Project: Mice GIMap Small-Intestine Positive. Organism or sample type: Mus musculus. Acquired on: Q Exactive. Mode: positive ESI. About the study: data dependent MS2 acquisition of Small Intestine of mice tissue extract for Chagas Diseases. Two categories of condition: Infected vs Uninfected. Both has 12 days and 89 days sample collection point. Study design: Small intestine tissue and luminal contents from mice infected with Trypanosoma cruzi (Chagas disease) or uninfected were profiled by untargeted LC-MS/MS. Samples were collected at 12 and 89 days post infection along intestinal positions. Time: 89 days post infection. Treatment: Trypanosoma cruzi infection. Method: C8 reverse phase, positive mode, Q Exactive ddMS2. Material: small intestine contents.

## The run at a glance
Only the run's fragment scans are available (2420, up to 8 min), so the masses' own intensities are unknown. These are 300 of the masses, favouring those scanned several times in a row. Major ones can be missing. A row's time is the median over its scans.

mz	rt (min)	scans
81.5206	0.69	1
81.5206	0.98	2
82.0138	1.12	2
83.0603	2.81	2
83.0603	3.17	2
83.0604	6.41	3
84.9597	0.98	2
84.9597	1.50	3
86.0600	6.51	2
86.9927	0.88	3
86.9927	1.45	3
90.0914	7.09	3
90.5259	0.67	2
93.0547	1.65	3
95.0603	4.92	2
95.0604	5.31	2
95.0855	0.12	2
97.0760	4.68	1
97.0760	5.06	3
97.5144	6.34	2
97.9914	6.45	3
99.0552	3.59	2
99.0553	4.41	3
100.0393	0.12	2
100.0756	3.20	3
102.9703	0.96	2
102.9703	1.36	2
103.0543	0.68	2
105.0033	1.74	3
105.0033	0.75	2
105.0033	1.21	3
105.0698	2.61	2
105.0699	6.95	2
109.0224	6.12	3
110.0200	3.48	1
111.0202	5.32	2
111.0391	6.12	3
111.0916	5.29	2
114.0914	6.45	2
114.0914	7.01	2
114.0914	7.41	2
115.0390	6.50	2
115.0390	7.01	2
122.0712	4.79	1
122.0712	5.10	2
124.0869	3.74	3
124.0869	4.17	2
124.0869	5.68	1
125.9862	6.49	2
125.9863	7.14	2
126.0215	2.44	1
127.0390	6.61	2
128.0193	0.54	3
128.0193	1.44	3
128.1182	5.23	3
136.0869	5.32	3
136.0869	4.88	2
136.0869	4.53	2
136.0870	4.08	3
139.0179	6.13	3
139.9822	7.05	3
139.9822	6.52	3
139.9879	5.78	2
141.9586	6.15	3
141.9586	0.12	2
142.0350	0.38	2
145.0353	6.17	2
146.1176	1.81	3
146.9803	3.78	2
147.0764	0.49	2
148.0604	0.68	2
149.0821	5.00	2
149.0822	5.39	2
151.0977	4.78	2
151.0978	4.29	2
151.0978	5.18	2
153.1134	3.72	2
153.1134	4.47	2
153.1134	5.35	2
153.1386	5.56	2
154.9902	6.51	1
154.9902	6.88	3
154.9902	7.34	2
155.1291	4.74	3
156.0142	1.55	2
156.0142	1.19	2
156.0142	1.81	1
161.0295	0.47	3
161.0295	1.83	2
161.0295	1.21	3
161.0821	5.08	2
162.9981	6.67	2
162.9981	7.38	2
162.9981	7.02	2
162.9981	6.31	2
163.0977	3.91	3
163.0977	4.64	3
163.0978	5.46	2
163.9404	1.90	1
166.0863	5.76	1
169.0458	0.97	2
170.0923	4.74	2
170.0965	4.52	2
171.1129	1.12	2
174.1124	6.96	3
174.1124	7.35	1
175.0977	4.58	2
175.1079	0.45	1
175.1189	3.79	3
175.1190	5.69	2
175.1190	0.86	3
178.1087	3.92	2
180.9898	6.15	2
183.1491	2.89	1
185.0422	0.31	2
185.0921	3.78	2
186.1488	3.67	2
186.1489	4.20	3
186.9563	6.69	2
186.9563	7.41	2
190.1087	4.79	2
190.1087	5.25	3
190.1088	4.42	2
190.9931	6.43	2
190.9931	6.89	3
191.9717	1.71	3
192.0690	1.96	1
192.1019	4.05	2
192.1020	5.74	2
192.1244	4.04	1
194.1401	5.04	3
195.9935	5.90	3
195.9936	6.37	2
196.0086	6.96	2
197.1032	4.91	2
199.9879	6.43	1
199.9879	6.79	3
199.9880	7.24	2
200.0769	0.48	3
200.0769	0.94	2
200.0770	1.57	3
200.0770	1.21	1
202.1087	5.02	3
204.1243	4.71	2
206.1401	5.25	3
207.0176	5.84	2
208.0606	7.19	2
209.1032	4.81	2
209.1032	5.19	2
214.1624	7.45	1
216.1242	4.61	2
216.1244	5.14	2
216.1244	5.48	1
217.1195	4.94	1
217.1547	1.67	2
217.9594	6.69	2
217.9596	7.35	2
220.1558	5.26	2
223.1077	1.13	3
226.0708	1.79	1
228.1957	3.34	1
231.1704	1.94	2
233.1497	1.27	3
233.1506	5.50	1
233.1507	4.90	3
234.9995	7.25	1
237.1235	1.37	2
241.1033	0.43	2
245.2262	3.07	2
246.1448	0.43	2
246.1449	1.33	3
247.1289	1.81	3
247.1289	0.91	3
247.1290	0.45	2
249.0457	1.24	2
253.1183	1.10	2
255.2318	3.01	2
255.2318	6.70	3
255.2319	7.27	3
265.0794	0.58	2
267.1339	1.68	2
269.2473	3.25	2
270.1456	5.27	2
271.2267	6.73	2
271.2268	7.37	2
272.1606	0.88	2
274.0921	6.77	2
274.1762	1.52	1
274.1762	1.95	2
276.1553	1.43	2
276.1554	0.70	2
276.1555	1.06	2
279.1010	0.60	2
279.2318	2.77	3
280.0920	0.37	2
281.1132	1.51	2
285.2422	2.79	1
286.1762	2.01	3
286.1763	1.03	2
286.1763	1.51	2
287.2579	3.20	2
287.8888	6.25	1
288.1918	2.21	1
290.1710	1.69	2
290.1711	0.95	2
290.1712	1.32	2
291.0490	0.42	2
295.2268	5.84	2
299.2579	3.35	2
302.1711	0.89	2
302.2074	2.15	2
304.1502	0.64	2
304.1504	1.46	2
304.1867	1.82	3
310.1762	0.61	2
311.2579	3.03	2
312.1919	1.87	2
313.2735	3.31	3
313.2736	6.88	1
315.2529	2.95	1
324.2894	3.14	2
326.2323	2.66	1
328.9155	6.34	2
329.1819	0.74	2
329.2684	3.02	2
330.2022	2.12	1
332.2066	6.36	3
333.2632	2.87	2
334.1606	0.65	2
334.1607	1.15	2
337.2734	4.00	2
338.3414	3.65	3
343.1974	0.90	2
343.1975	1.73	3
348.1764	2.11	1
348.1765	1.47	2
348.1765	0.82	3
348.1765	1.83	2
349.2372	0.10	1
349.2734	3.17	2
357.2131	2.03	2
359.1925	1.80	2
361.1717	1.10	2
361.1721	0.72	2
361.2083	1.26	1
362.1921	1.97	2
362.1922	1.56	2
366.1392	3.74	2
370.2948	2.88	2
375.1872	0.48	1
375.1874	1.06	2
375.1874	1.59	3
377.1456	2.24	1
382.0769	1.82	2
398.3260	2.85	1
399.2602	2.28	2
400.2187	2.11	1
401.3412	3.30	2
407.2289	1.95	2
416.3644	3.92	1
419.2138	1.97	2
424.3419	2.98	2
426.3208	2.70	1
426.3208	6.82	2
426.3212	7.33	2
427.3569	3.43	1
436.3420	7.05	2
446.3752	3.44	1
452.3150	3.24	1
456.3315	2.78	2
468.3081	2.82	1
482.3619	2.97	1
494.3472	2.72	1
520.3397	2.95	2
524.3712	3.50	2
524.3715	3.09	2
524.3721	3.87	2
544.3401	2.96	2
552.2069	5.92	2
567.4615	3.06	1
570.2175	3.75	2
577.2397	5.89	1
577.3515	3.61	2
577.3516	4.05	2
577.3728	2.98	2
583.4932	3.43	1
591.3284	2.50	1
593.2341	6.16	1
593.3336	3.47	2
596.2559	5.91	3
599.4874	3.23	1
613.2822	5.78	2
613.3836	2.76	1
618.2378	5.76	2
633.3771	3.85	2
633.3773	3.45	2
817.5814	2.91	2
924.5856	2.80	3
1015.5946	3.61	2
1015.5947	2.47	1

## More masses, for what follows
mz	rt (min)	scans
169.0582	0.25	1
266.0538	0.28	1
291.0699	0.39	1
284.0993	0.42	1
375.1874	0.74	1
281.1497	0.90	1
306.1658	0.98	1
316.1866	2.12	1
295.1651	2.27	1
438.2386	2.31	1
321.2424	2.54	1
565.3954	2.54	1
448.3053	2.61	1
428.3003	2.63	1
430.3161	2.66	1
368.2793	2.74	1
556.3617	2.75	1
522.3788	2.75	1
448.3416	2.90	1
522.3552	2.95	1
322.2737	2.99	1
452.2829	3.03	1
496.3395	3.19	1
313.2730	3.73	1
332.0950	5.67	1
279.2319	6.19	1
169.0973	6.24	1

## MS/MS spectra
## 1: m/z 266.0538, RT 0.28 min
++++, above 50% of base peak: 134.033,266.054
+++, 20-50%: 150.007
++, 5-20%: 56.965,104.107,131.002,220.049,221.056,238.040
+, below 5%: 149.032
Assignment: [M+K]+ of C9H13N3O4; best candidate, uncertain: Deoxycytidine, N=c1ccn(C2CC(O)C(CO)O2)c(O)n1.
Peaks: m/z 266.054 precursor; m/z 150.007 C4H5KN3O+
Candidates for C9H13N3O4 [M+K]+, with the chance of each: Deoxycytidine, N=c1ccn(C2CC(O)C(CO)O2)c(O)n1 (61%); not listed (39%)

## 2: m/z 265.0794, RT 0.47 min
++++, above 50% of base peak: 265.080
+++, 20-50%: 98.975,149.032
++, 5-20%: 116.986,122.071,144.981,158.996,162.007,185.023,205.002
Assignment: Tentatively Thymidine, Cc1cn(C2CC(O)C(CO)O2)c(=O)[nH]c1=O or a related isomer (C10H14N2O5, [M+Na]+).

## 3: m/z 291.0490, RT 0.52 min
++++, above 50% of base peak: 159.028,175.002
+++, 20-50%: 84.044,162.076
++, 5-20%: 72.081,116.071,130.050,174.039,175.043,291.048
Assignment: [M+K]+ of C10H12N4O4; best candidate, uncertain: Deoxyinosine, O=c1[nH]cnc2c1ncn2C1CC(O)C(CO)O1. Another ion of the same compound would help confirm this.
Peaks: m/z 291.048 precursor; m/z 174.039 C4H6N4O4+•; m/z 130.050 C5H8NO3+; m/z 116.071 C5H10NO2+; m/z 84.044 C4H6NO+; m/z 72.081 C4H10N+

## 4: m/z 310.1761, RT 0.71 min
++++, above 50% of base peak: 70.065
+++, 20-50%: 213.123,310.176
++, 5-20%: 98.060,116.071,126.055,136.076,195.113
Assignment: [M+H]+ of C15H23N3O4; probably Pro-Pro-Pro, O=C(O)C1CCCN1C(=O)C1CCCN1C(=O)C1CCCN1 or a near isomer.
Peaks: m/z 310.176 precursor; m/z 213.123 C10H17N2O3+ (C5H7NO lost); m/z 195.113 C10H15N2O2+; m/z 136.076 C8H10NO+; m/z 126.055 C6H8NO2+; m/z 116.071 C5H10NO2+; m/z 98.060 C5H8NO+; m/z 70.065 C4H8N+

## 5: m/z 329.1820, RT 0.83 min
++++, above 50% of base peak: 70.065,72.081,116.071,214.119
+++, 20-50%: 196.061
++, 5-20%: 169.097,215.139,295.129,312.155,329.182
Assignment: Tentatively Val-Asn-Pro, CC(C)C(N)C(=O)NC(CC(N)=O)C(=O)N1CCCC1C(=O)O or a related isomer (C14H24N4O5, [M+H]+).
Peaks: m/z 329.182 precursor; m/z 312.155 C14H22N3O5+ (NH3 lost); m/z 215.139 C10H19N2O3+; m/z 214.119 C9H16N3O3+; m/z 196.061 C9H10NO4+; m/z 169.097 C8H13N2O2+; m/z 116.071 C5H10NO2+; m/z 72.081 C4H10N+; m/z 70.065 C4H8N+

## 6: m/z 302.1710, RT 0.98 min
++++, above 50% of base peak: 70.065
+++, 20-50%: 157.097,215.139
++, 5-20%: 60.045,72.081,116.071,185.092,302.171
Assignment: [M+H]+ of C13H23N3O5; probably Ser-Pro-Val, CC(C)C(NC(=O)C1CCCN1C(=O)C(N)CO)C(=O)O or a near isomer.
Peaks: m/z 302.171 precursor; m/z 215.139 C10H19N2O3+ (C3H5NO2 lost); m/z 185.092 C8H13N2O3+; m/z 157.097 C7H13N2O2+; m/z 116.071 C5H10NO2+; m/z 72.081 C4H10N+; m/z 70.065 C4H8N+; m/z 60.045 C2H6NO+

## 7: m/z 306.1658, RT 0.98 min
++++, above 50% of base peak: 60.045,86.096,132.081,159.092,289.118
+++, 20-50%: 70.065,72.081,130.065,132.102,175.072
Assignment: Tentatively Ser-Ser-Ile, CCC(C)C(NC(=O)C(CO)NC(=O)C(N)CO)C(=O)O or a related isomer (C12H23N3O6, [M+H]+).
Peaks: m/z 175.072 C6H11N2O4+; m/z 159.092 C10H11N2+; m/z 132.102 C6H14NO2+; m/z 132.081 C9H10N+; m/z 130.065 C9H8N+; m/z 86.096 C5H12N+; m/z 72.081 C4H10N+; m/z 70.065 C4H8N+; m/z 60.045 C2H6NO+
Candidates for C12H23N3O6 [M+H]+, with the chance of each: Ser-Ser-Ile, CCC(C)C(NC(=O)C(CO)NC(=O)C(N)CO)C(=O)O (12%); Ser-Ser-Leu, CC(C)CC(NC(=O)C(CO)NC(=O)C(N)CO)C(=O)O (7%); not listed (81%)

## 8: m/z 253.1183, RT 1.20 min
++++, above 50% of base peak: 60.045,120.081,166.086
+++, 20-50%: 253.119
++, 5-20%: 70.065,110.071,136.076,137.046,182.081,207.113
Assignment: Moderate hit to Ser-phe, NC(CO)C(=O)NC(Cc1ccccc1)C(=O)O; C12H16N2O4 as [M+H]+. The formula is firmer than the structure.
Peaks: m/z 253.119 precursor; m/z 207.113 C11H15N2O2+ (CH2O2 lost); m/z 166.086 C9H12NO2+ (C3H5NO2 lost); m/z 136.076 C8H10NO+; m/z 120.081 C8H10N+; m/z 70.065 C4H8N+; m/z 60.045 C2H6NO+

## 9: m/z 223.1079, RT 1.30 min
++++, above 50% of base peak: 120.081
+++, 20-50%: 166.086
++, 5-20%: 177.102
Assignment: C11H14N2O3, seen as [M+H]+. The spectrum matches Glycyl-L-phenylalanine, NCC(=O)NC(Cc1ccccc1)C(=O)O (MSI level 2).
Peaks: m/z 177.102 C10H13N2O+ (CH2O2 lost); m/z 166.086 C9H12NO2+ from *NC(Cc1ccccc1)C(=O)O; m/z 120.081 C8H10N+ phenylalanine immonium

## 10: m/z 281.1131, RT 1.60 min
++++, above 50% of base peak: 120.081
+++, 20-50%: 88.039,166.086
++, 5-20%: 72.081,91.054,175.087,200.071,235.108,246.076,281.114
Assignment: [M+H]+ of C13H16N2O5. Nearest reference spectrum Asp-Phe, NC(CC(=O)O)C(O)=NC(Cc1ccccc1)C(=O)O; the fit is partial, so an isomer is as likely.
Peaks: m/z 281.114 precursor; m/z 246.076 C13H12NO4+ (H2O + NH3 lost); m/z 235.108 C12H15N2O3+ (CH2O2 lost); m/z 200.071 C12H10NO2+; m/z 175.087 C10H11N2O+; m/z 166.086 C9H12NO2+; m/z 120.081 C8H10N+; m/z 91.054 C7H7+; m/z 88.039 C3H6NO2+

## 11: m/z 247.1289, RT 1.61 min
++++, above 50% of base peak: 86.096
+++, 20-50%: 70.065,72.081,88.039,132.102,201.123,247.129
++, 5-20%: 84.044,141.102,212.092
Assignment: C10H18N2O5, [M+H]+: aspartylleucine or an isomer (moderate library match). CC(C)CC(NC(=O)C(N)CC(=O)O)C(=O)O.
Peaks: m/z 247.129 precursor; m/z 212.092 C10H14NO4+ (H2O + NH3 lost); m/z 201.123 C9H17N2O3+ (CH2O2 lost); m/z 141.102 C7H13N2O+; m/z 132.102 C6H14NO2+; m/z 88.039 C3H6NO2+; m/z 86.096 C5H12N+; m/z 84.044 C4H6NO+; m/z 72.081 C4H10N+; m/z 70.065 C4H8N+

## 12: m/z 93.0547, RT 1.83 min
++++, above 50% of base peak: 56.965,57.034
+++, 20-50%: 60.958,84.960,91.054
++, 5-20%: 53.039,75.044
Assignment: [M+H]+ of C3H8O3, probably Glycerol, OCC(O)CO. Some main peaks are unassigned, so the spectrum may be mixed.

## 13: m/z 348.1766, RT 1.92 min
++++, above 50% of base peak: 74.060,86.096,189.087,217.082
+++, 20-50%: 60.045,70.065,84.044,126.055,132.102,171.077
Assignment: Tentatively Thr-Asp-Ile, CCC(C)C(NC(=O)C(CC(=O)O)NC(=O)C(N)C(C)O)C(=O)O or a related isomer (C14H25N3O7, [M+H]+). Likely class: Polypeptides.
Peaks: m/z 217.082 C8H13N2O5+; m/z 189.087 C7H13N2O4+; m/z 171.077 C7H11N2O3+; m/z 132.102 C6H14NO2+; m/z 126.055 C6H8NO2+; m/z 86.096 C5H12N+; m/z 84.044 C4H6NO+; m/z 74.060 C3H8NO+; m/z 70.065 C4H8N+; m/z 60.045 C2H6NO+
Candidates for C14H25N3O7 [M+H]+, with the chance of each: Thr-Asp-Ile, CCC(C)C(NC(=O)C(CC(=O)O)NC(=O)C(N)C(C)O)C(=O)O (29%); Thr-Asp-Leu, CC(C)CC(NC(=O)C(CC(=O)O)NC(=O)C(N)C(C)O)C(=O)O (10%); not listed (61%)

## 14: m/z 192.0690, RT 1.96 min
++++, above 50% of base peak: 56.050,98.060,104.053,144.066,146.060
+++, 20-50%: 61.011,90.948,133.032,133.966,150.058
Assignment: Putatively N-acetyl-dl-methionine (C7H13NO3S, [M+H]+): CSCCC(NC(C)=O)C(=O)O.
Peaks: m/z 150.058 C5H12NO2S+ (C2H2O lost); m/z 144.066 C6H10NO3+ (CH4S lost); m/z 133.032 C5H9O2S+ from *C(CCSC)C(=O)O; m/z 104.053 C4H10NS+ (C3H4O3 lost); m/z 98.060 C5H8NO+ (C2H6O2S lost); m/z 61.011 C2H5S+; m/z 56.050 C3H6N+

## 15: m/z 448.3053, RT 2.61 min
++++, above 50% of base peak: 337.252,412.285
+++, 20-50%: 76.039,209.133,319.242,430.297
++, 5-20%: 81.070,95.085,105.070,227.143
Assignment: Level 2: glycocholic acid | C26H43NO6 | [M+H-H2O]+ | CC(CCC(=O)NCC(=O)O)C1CCC2C3C(O)CC4CC(O)CCC4(C)C3CC(O)C12C.
Peaks: m/z 412.285 C26H38NO3+ (2 H2O lost); m/z 337.252 C24H33O+; m/z 319.242 C24H31+; m/z 227.143 C16H19O+; m/z 209.133 C16H17+; m/z 105.070 C8H9+; m/z 95.085 C7H11+; m/z 81.070 C6H9+; m/z 76.039 C2H6NO2+

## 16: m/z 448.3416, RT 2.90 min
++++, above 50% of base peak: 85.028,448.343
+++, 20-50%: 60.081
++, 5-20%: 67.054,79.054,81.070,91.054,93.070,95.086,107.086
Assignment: C27H45NO4, seen as [M+H]+: CAR 20:4. The chain is known only by its carbons and double bonds.
Peaks: m/z 448.343 precursor; m/z 107.086 C8H11+; m/z 95.086 C7H11+; m/z 93.070 C7H9+; m/z 91.054 C7H7+; m/z 85.028 C4H5O2+; m/z 81.070 C6H9+; m/z 79.054 C6H7+; m/z 67.054 C5H7+; m/z 60.081 C3H10N+

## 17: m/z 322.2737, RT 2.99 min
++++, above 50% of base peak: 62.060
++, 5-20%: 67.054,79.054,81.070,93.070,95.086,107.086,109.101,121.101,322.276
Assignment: Tentatively the lipid NAE 18:3 (C20H35NO2, [M+H]+).
Peaks: m/z 322.276 precursor; m/z 121.101 C9H13+; m/z 109.101 C8H13+; m/z 107.086 C8H11+; m/z 95.086 C7H11+; m/z 93.070 C7H9+; m/z 81.070 C6H9+; m/z 79.054 C6H7+; m/z 67.054 C5H7+; m/z 62.060 C2H8NO+

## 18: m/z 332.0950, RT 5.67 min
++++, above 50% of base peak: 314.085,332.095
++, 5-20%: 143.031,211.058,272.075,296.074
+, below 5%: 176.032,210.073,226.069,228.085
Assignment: Neutral formula C11H19NO9 ([M+Na]+); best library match N-acetylneuraminate, SMILES CC(O)=NC1C(O)CC(O)(C(=O)O)OC1C(O)C(O)CO.
Peaks: m/z 332.095 precursor; m/z 314.085 C11H17NNaO8+ (H2O lost); m/z 272.075 C9H15NNaO7+ (C2H4O2 lost); m/z 228.085 C8H15NNaO5+; m/z 226.069 C8H13NNaO5+; m/z 211.058 C8H12NaO5+; m/z 210.073 C8H13NNaO4+; m/z 143.031 C4H8NaO4+

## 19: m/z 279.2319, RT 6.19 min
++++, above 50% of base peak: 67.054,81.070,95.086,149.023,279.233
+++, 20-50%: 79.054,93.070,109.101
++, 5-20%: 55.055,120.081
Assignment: FA 18:2;O, C18H32O3, [M+H-H2O]+ (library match).
Peaks: m/z 279.233 precursor; m/z 109.101 C8H13+; m/z 95.086 C7H11+; m/z 93.070 C7H9+; m/z 81.070 C6H9+; m/z 79.054 C6H7+; m/z 67.054 C5H7+; m/z 55.055 C4H7+

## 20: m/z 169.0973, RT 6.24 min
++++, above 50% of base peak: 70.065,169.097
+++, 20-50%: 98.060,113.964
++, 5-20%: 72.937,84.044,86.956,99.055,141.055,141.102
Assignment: [M+H]+ of C8H12N2O2; best candidate, uncertain: Cyclo(-Ala-Pro), CC1N=C(O)C2CCCN2C1=O.
Peaks: m/z 169.097 precursor; m/z 141.102 C7H13N2O+ (CO lost); m/z 99.055 C4H7N2O+ (C4H6O lost); m/z 98.060 C5H8NO+ (C3H5NO lost); m/z 84.044 C4H6NO+ (C4H7NO lost); m/z 70.065 C4H8N+ (C4H5NO2 lost)
Candidates for C8H12N2O2 [M+H]+, with the chance of each: Cyclo(-Ala-Pro), CC1N=C(O)C2CCCN2C1=O (67%); 3-methyl-6-prop-2-enylpiperazine-2,5-dione, C=CCC1NC(=O)C(C)NC1=O (3%); not listed (30%)

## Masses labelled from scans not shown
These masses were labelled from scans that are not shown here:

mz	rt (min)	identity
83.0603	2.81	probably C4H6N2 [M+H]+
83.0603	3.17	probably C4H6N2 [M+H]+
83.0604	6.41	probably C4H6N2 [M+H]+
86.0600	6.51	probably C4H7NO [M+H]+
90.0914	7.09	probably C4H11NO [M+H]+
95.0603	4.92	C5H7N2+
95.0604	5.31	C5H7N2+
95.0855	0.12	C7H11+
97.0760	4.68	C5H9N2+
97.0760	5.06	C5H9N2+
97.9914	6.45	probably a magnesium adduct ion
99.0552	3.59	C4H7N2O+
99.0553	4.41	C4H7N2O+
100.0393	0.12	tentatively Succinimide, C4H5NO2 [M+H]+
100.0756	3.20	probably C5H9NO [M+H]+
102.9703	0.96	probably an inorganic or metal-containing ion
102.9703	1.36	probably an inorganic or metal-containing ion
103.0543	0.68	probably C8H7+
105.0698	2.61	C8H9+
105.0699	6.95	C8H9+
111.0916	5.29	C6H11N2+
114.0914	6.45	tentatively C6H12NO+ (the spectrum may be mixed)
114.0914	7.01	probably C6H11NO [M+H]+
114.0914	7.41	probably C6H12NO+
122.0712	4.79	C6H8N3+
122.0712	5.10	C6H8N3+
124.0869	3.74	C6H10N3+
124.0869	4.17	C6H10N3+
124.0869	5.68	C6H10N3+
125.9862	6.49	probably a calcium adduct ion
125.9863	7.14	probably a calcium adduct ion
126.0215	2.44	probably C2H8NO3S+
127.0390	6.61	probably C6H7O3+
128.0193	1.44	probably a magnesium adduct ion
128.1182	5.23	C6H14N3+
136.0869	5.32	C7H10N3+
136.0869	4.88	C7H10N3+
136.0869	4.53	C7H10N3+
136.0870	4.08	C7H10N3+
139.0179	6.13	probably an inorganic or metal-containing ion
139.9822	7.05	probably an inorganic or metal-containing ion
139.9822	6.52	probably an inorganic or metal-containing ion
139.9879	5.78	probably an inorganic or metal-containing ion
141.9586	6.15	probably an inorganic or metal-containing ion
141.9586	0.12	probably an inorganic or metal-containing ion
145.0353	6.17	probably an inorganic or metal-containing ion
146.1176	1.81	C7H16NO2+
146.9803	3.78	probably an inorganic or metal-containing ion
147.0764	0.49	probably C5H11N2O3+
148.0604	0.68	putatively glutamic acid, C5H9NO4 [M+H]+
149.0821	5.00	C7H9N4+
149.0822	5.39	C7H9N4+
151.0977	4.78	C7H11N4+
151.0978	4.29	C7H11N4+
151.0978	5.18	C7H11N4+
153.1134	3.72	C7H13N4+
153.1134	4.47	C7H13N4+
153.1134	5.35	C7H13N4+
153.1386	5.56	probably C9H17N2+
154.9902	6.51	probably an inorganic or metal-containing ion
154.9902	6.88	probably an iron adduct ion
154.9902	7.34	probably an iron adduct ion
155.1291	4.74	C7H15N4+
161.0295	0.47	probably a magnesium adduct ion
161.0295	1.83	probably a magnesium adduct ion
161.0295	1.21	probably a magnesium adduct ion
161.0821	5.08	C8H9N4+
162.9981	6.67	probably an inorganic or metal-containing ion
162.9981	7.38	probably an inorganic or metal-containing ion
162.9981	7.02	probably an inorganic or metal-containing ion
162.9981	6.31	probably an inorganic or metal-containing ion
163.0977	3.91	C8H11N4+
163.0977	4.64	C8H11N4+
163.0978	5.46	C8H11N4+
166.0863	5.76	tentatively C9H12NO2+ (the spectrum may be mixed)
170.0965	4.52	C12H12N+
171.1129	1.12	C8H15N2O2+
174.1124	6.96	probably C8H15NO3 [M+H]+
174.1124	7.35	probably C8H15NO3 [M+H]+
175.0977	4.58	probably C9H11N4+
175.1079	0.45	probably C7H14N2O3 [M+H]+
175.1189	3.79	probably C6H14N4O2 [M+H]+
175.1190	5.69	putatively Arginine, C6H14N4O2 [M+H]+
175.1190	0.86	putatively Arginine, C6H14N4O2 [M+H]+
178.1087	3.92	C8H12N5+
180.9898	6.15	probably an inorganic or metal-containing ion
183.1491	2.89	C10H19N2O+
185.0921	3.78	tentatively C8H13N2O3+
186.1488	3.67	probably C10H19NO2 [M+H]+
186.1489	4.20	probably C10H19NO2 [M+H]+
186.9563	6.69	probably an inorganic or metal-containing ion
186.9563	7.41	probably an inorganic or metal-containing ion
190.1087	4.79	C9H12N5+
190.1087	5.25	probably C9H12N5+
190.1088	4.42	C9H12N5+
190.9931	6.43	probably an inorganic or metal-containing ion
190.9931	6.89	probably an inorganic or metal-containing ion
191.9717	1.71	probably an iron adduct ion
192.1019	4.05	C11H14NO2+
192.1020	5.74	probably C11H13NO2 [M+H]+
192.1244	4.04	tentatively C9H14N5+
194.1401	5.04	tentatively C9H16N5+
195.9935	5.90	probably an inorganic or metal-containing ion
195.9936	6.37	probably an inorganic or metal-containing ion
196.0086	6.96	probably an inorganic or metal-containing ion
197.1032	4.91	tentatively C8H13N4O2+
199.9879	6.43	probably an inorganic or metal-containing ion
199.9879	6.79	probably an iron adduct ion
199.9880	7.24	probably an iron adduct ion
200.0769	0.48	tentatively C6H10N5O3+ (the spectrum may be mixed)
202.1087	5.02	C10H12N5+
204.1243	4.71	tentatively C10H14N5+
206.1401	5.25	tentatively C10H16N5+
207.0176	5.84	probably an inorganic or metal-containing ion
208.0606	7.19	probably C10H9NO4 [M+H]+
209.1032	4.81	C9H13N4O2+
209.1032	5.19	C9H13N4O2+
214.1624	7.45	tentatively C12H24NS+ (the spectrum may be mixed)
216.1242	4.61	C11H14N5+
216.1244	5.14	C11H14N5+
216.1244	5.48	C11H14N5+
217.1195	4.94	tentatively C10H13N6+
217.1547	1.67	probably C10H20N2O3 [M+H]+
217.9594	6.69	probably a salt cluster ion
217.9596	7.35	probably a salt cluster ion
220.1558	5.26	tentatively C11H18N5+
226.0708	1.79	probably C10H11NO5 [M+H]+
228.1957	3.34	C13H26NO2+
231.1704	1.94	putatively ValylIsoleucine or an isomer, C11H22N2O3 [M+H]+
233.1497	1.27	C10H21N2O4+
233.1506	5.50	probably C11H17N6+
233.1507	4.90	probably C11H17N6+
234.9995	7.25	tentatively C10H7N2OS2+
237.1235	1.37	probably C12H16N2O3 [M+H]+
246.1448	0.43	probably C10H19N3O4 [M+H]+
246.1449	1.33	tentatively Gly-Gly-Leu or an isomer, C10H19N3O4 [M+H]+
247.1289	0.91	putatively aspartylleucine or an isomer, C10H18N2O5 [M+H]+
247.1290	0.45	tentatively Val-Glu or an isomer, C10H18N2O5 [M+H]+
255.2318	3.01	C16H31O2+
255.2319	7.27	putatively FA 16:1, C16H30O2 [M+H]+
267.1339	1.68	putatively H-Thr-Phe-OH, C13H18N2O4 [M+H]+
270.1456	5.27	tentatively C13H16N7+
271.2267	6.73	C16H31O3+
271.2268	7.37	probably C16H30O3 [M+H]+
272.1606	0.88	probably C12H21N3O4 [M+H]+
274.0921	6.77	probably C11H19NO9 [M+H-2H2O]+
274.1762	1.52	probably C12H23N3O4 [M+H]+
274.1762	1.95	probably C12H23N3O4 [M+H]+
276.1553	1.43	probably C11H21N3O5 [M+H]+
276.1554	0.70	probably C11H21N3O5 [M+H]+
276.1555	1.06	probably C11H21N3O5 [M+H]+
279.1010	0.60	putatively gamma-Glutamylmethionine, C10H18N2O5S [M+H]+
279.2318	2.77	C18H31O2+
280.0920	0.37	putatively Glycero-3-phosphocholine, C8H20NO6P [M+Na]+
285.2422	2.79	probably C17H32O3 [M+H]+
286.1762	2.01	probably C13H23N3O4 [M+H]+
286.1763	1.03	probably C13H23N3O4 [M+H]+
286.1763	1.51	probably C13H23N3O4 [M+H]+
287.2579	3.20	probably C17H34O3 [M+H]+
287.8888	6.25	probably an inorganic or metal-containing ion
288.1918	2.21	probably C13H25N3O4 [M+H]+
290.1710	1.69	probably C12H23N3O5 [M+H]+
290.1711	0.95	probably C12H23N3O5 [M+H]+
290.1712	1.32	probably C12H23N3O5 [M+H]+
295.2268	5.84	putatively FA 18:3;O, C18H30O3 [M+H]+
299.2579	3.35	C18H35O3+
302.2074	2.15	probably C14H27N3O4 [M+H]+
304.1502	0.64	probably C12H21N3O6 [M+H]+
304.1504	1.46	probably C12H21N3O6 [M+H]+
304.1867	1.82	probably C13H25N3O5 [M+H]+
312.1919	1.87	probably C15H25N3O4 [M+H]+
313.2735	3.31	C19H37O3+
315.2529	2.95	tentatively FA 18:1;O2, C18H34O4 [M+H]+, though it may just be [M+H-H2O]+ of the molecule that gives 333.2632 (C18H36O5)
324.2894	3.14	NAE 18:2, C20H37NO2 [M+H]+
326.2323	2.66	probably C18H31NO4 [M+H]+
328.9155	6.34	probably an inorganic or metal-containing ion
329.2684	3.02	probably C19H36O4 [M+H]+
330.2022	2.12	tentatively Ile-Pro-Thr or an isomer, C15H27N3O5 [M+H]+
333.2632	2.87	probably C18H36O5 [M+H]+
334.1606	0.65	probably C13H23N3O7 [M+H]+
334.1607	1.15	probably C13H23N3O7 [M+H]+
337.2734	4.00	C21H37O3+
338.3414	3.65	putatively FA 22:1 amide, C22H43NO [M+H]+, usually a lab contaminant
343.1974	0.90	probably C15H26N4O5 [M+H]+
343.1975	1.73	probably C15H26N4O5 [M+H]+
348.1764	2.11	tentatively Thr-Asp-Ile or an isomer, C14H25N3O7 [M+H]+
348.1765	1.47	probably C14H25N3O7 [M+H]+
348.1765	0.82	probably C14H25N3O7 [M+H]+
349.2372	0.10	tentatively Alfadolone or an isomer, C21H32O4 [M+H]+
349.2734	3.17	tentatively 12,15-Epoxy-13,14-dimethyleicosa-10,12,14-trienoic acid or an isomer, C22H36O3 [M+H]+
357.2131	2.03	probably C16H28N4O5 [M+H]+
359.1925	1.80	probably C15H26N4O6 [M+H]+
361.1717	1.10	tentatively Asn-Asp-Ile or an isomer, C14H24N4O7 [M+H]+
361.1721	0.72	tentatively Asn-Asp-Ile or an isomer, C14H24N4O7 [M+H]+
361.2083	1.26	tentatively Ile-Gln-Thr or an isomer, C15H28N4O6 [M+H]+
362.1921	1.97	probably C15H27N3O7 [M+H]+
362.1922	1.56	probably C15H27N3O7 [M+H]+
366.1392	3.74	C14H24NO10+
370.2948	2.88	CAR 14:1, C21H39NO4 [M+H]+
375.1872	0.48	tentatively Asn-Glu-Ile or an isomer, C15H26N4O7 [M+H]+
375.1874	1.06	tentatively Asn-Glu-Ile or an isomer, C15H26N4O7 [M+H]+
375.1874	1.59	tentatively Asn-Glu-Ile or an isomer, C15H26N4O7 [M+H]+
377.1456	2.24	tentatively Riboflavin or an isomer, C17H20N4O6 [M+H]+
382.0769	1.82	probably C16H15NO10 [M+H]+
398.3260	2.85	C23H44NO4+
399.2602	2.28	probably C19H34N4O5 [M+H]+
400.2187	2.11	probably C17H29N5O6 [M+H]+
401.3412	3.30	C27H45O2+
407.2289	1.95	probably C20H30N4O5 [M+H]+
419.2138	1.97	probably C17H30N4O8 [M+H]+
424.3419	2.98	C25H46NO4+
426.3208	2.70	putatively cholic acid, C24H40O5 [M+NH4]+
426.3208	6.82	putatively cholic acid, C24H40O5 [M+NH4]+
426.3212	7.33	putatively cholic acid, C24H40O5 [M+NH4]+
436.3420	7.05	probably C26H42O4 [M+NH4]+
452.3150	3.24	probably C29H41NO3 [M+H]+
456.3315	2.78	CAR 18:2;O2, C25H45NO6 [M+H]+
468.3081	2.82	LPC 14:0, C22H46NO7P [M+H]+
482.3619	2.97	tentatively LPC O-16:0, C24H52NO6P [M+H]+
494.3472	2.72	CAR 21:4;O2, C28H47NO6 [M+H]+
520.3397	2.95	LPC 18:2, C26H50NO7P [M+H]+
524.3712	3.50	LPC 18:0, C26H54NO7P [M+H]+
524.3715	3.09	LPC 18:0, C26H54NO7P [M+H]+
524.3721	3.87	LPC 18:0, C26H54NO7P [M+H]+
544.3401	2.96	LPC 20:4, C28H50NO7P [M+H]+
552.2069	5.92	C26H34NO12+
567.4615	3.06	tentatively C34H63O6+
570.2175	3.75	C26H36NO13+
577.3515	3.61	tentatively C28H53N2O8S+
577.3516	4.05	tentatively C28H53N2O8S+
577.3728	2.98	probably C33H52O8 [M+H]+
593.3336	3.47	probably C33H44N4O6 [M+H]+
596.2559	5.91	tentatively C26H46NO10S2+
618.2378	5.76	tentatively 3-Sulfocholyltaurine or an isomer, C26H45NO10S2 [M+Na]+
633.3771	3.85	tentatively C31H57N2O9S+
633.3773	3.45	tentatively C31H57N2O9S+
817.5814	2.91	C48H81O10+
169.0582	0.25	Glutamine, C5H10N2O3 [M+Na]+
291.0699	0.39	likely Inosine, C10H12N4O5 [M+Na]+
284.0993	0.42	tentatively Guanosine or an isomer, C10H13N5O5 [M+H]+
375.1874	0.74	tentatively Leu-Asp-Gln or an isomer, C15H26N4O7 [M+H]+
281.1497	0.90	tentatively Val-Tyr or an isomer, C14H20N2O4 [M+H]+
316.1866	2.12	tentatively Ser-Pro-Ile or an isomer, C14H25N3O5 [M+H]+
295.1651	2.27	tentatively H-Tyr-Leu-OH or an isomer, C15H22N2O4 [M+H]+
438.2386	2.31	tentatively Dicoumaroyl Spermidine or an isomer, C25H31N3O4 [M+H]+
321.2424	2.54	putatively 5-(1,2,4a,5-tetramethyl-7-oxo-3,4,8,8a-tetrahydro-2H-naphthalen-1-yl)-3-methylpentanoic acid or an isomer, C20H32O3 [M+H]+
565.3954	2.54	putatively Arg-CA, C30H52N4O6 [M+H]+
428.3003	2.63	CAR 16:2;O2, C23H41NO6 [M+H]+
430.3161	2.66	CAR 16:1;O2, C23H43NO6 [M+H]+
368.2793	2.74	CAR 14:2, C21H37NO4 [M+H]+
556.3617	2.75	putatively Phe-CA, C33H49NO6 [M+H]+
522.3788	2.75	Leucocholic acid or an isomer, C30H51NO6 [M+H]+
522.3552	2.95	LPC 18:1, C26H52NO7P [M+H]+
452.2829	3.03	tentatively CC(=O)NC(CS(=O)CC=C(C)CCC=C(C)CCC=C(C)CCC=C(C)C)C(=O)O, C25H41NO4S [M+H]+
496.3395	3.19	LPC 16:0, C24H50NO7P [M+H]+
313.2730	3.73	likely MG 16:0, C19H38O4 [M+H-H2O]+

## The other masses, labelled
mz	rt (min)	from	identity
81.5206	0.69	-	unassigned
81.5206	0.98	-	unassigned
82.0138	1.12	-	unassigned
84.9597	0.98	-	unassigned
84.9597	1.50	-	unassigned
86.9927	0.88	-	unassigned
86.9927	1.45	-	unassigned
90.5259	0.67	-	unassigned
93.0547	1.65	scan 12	likely Glycerol, C3H8O3 [M+H]+ (the spectrum may be mixed)
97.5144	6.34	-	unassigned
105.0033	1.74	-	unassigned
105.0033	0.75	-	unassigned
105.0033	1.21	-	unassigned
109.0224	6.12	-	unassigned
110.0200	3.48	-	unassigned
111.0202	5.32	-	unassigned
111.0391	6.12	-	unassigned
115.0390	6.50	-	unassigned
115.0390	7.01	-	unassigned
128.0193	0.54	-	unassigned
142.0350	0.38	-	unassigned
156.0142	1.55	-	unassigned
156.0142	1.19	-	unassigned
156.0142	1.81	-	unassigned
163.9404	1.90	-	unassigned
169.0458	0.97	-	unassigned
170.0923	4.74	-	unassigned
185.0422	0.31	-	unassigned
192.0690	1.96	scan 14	putatively N-acetyl-dl-methionine, C7H13NO3S [M+H]+
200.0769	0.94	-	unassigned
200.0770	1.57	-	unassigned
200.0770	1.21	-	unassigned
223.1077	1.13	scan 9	putatively Glycyl-L-phenylalanine, C11H14N2O3 [M+H]+
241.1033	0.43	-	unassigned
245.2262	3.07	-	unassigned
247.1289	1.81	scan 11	tentatively aspartylleucine or an isomer, C10H18N2O5 [M+H]+
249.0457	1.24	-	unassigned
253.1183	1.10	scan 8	tentatively Ser-phe or an isomer, C12H16N2O4 [M+H]+
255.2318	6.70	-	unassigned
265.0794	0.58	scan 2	tentatively Thymidine or an isomer, C10H14N2O5 [M+Na]+
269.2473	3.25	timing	probably [M+H-H2O]+ of the molecule that gives 287.2579 (C17H34O3)
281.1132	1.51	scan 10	tentatively Asp-Phe or an isomer, C13H16N2O5 [M+H]+
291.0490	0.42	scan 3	tentatively Deoxyinosine, C10H12N4O4 [M+K]+
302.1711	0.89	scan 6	likely Ser-Pro-Val or an isomer, C13H23N3O5 [M+H]+
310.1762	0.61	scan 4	likely Pro-Pro-Pro or an isomer, C15H23N3O4 [M+H]+
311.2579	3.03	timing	probably [M+H-H2O]+ of the molecule that gives 329.2684 (C19H36O4)
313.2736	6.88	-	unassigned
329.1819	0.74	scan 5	tentatively Val-Asn-Pro or an isomer, C14H24N4O5 [M+H]+
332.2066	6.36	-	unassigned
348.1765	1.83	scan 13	tentatively Thr-Asp-Ile or an isomer, C14H25N3O7 [M+H]+
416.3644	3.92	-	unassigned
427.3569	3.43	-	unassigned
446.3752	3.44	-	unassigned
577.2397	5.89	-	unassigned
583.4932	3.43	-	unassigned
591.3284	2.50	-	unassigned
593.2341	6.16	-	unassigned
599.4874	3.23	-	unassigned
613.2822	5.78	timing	probably [M+NH4]+ of the molecule that gives 618.2378 (tentatively 3-Sulfocholyltaurine or an isomer)
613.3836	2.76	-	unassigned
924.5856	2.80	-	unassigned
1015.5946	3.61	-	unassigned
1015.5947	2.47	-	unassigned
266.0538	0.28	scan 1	tentatively Deoxycytidine, C9H13N3O4 [M+K]+
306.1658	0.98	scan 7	tentatively Ser-Ser-Ile or an isomer, C12H23N3O6 [M+H]+
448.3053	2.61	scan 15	putatively glycocholic acid, C26H43NO6 [M+H-H2O]+
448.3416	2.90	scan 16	putatively CAR 20:4, C27H45NO4 [M+H]+
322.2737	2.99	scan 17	tentatively NAE 18:3, C20H35NO2 [M+H]+
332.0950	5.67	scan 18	putatively N-acetylneuraminate, C11H19NO9 [M+Na]+
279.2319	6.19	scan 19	putatively FA 18:2;O, C18H32O3 [M+H-H2O]+
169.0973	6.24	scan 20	tentatively Cyclo(-Ala-Pro), C8H12N2O2 [M+H]+

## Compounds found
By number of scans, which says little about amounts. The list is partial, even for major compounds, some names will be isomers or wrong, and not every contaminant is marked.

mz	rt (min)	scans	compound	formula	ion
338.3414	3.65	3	putatively FA 22:1 amide, usually a lab contaminant	C22H43NO	[M+H]+
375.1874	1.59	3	tentatively Asn-Glu-Ile or an isomer	C15H26N4O7	[M+H]+
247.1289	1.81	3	tentatively aspartylleucine or an isomer	C10H18N2O5	[M+H]+
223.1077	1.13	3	putatively Glycyl-L-phenylalanine	C11H14N2O3	[M+H]+
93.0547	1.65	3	likely Glycerol (the spectrum may be mixed)	C3H8O3	[M+H]+
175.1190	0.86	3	putatively Arginine	C6H14N4O2	[M+H]+
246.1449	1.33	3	tentatively Gly-Gly-Leu or an isomer	C10H19N3O4	[M+H]+
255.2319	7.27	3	putatively FA 16:1	C16H30O2	[M+H]+
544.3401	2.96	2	LPC 20:4	C28H50NO7P	[M+H]+
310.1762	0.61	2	likely Pro-Pro-Pro or an isomer	C15H23N3O4	[M+H]+
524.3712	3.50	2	LPC 18:0	C26H54NO7P	[M+H]+
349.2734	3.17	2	tentatively 12,15-Epoxy-13,14-dimethyleicosa-10,12,14-trienoic acid or an isomer	C22H36O3	[M+H]+
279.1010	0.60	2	putatively gamma-Glutamylmethionine	C10H18N2O5S	[M+H]+
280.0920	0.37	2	putatively Glycero-3-phosphocholine	C8H20NO6P	[M+Na]+
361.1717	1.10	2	tentatively Asn-Asp-Ile or an isomer	C14H24N4O7	[M+H]+
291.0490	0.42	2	tentatively Deoxyinosine	C10H12N4O4	[M+K]+
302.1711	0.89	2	likely Ser-Pro-Val or an isomer	C13H23N3O5	[M+H]+
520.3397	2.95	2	LPC 18:2	C26H50NO7P	[M+H]+
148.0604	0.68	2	putatively glutamic acid	C5H9NO4	[M+H]+
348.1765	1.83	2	tentatively Thr-Asp-Ile or an isomer	C14H25N3O7	[M+H]+
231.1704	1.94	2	putatively ValylIsoleucine or an isomer	C11H22N2O3	[M+H]+
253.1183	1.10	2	tentatively Ser-phe or an isomer	C12H16N2O4	[M+H]+
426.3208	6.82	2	putatively cholic acid	C24H40O5	[M+NH4]+
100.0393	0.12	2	tentatively Succinimide	C4H5NO2	[M+H]+
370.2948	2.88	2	CAR 14:1	C21H39NO4	[M+H]+
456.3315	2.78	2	CAR 18:2;O2	C25H45NO6	[M+H]+
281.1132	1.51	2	tentatively Asp-Phe or an isomer	C13H16N2O5	[M+H]+
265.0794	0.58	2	tentatively Thymidine or an isomer	C10H14N2O5	[M+Na]+
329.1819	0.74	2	tentatively Val-Asn-Pro or an isomer	C14H24N4O5	[M+H]+
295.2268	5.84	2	putatively FA 18:3;O	C18H30O3	[M+H]+
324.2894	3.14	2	NAE 18:2	C20H37NO2	[M+H]+
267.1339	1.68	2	putatively H-Thr-Phe-OH	C13H18N2O4	[M+H]+
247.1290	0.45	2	tentatively Val-Glu or an isomer	C10H18N2O5	[M+H]+
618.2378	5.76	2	tentatively 3-Sulfocholyltaurine or an isomer	C26H45NO10S2	[M+Na]+
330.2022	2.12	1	tentatively Ile-Pro-Thr or an isomer	C15H27N3O5	[M+H]+
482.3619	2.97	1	tentatively LPC O-16:0	C24H52NO6P	[M+H]+
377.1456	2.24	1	tentatively Riboflavin or an isomer	C17H20N4O6	[M+H]+
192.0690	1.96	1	putatively N-acetyl-dl-methionine	C7H13NO3S	[M+H]+
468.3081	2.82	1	LPC 14:0	C22H46NO7P	[M+H]+
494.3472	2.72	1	CAR 21:4;O2	C28H47NO6	[M+H]+
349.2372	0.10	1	tentatively Alfadolone or an isomer	C21H32O4	[M+H]+
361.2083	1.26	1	tentatively Ile-Gln-Thr or an isomer	C15H28N4O6	[M+H]+
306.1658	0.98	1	tentatively Ser-Ser-Ile or an isomer	C12H23N3O6	[M+H]+
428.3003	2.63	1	CAR 16:2;O2	C23H41NO6	[M+H]+
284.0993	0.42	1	tentatively Guanosine or an isomer	C10H13N5O5	[M+H]+
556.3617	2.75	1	putatively Phe-CA	C33H49NO6	[M+H]+
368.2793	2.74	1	CAR 14:2	C21H37NO4	[M+H]+
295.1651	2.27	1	tentatively H-Tyr-Leu-OH or an isomer	C15H22N2O4	[M+H]+
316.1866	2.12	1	tentatively Ser-Pro-Ile or an isomer	C14H25N3O5	[M+H]+
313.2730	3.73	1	likely MG 16:0	C19H38O4	[M+H-H2O]+
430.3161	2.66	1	CAR 16:1;O2	C23H43NO6	[M+H]+
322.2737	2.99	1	tentatively NAE 18:3	C20H35NO2	[M+H]+
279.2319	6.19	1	putatively FA 18:2;O	C18H32O3	[M+H-H2O]+
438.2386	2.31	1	tentatively Dicoumaroyl Spermidine or an isomer	C25H31N3O4	[M+H]+
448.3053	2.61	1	putatively glycocholic acid	C26H43NO6	[M+H-H2O]+
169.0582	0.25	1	Glutamine	C5H10N2O3	[M+Na]+
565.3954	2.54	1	putatively Arg-CA	C30H52N4O6	[M+H]+
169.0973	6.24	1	tentatively Cyclo(-Ala-Pro)	C8H12N2O2	[M+H]+
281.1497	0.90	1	tentatively Val-Tyr or an isomer	C14H20N2O4	[M+H]+
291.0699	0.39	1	likely Inosine	C10H12N4O5	[M+Na]+
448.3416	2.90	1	putatively CAR 20:4	C27H45NO4	[M+H]+
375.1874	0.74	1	tentatively Leu-Asp-Gln or an isomer	C15H26N4O7	[M+H]+
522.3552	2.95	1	LPC 18:1	C26H52NO7P	[M+H]+
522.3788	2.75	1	Leucocholic acid or an isomer	C30H51NO6	[M+H]+
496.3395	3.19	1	LPC 16:0	C24H50NO7P	[M+H]+
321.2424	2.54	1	putatively 5-(1,2,4a,5-tetramethyl-7-oxo-3,4,8,8a-tetrahydro-2H-naphthalen-1-yl)-3-methylpentanoic acid or an isomer	C20H32O3	[M+H]+
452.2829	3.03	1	tentatively CC(=O)NC(CS(=O)CC=C(C)CCC=C(C)CCC=C(C)CCC=C(C)C)C(=O)O	C25H41NO4S	[M+H]+
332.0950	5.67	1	putatively N-acetylneuraminate	C11H19NO9	[M+Na]+
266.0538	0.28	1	tentatively Deoxycytidine	C9H13N3O4	[M+K]+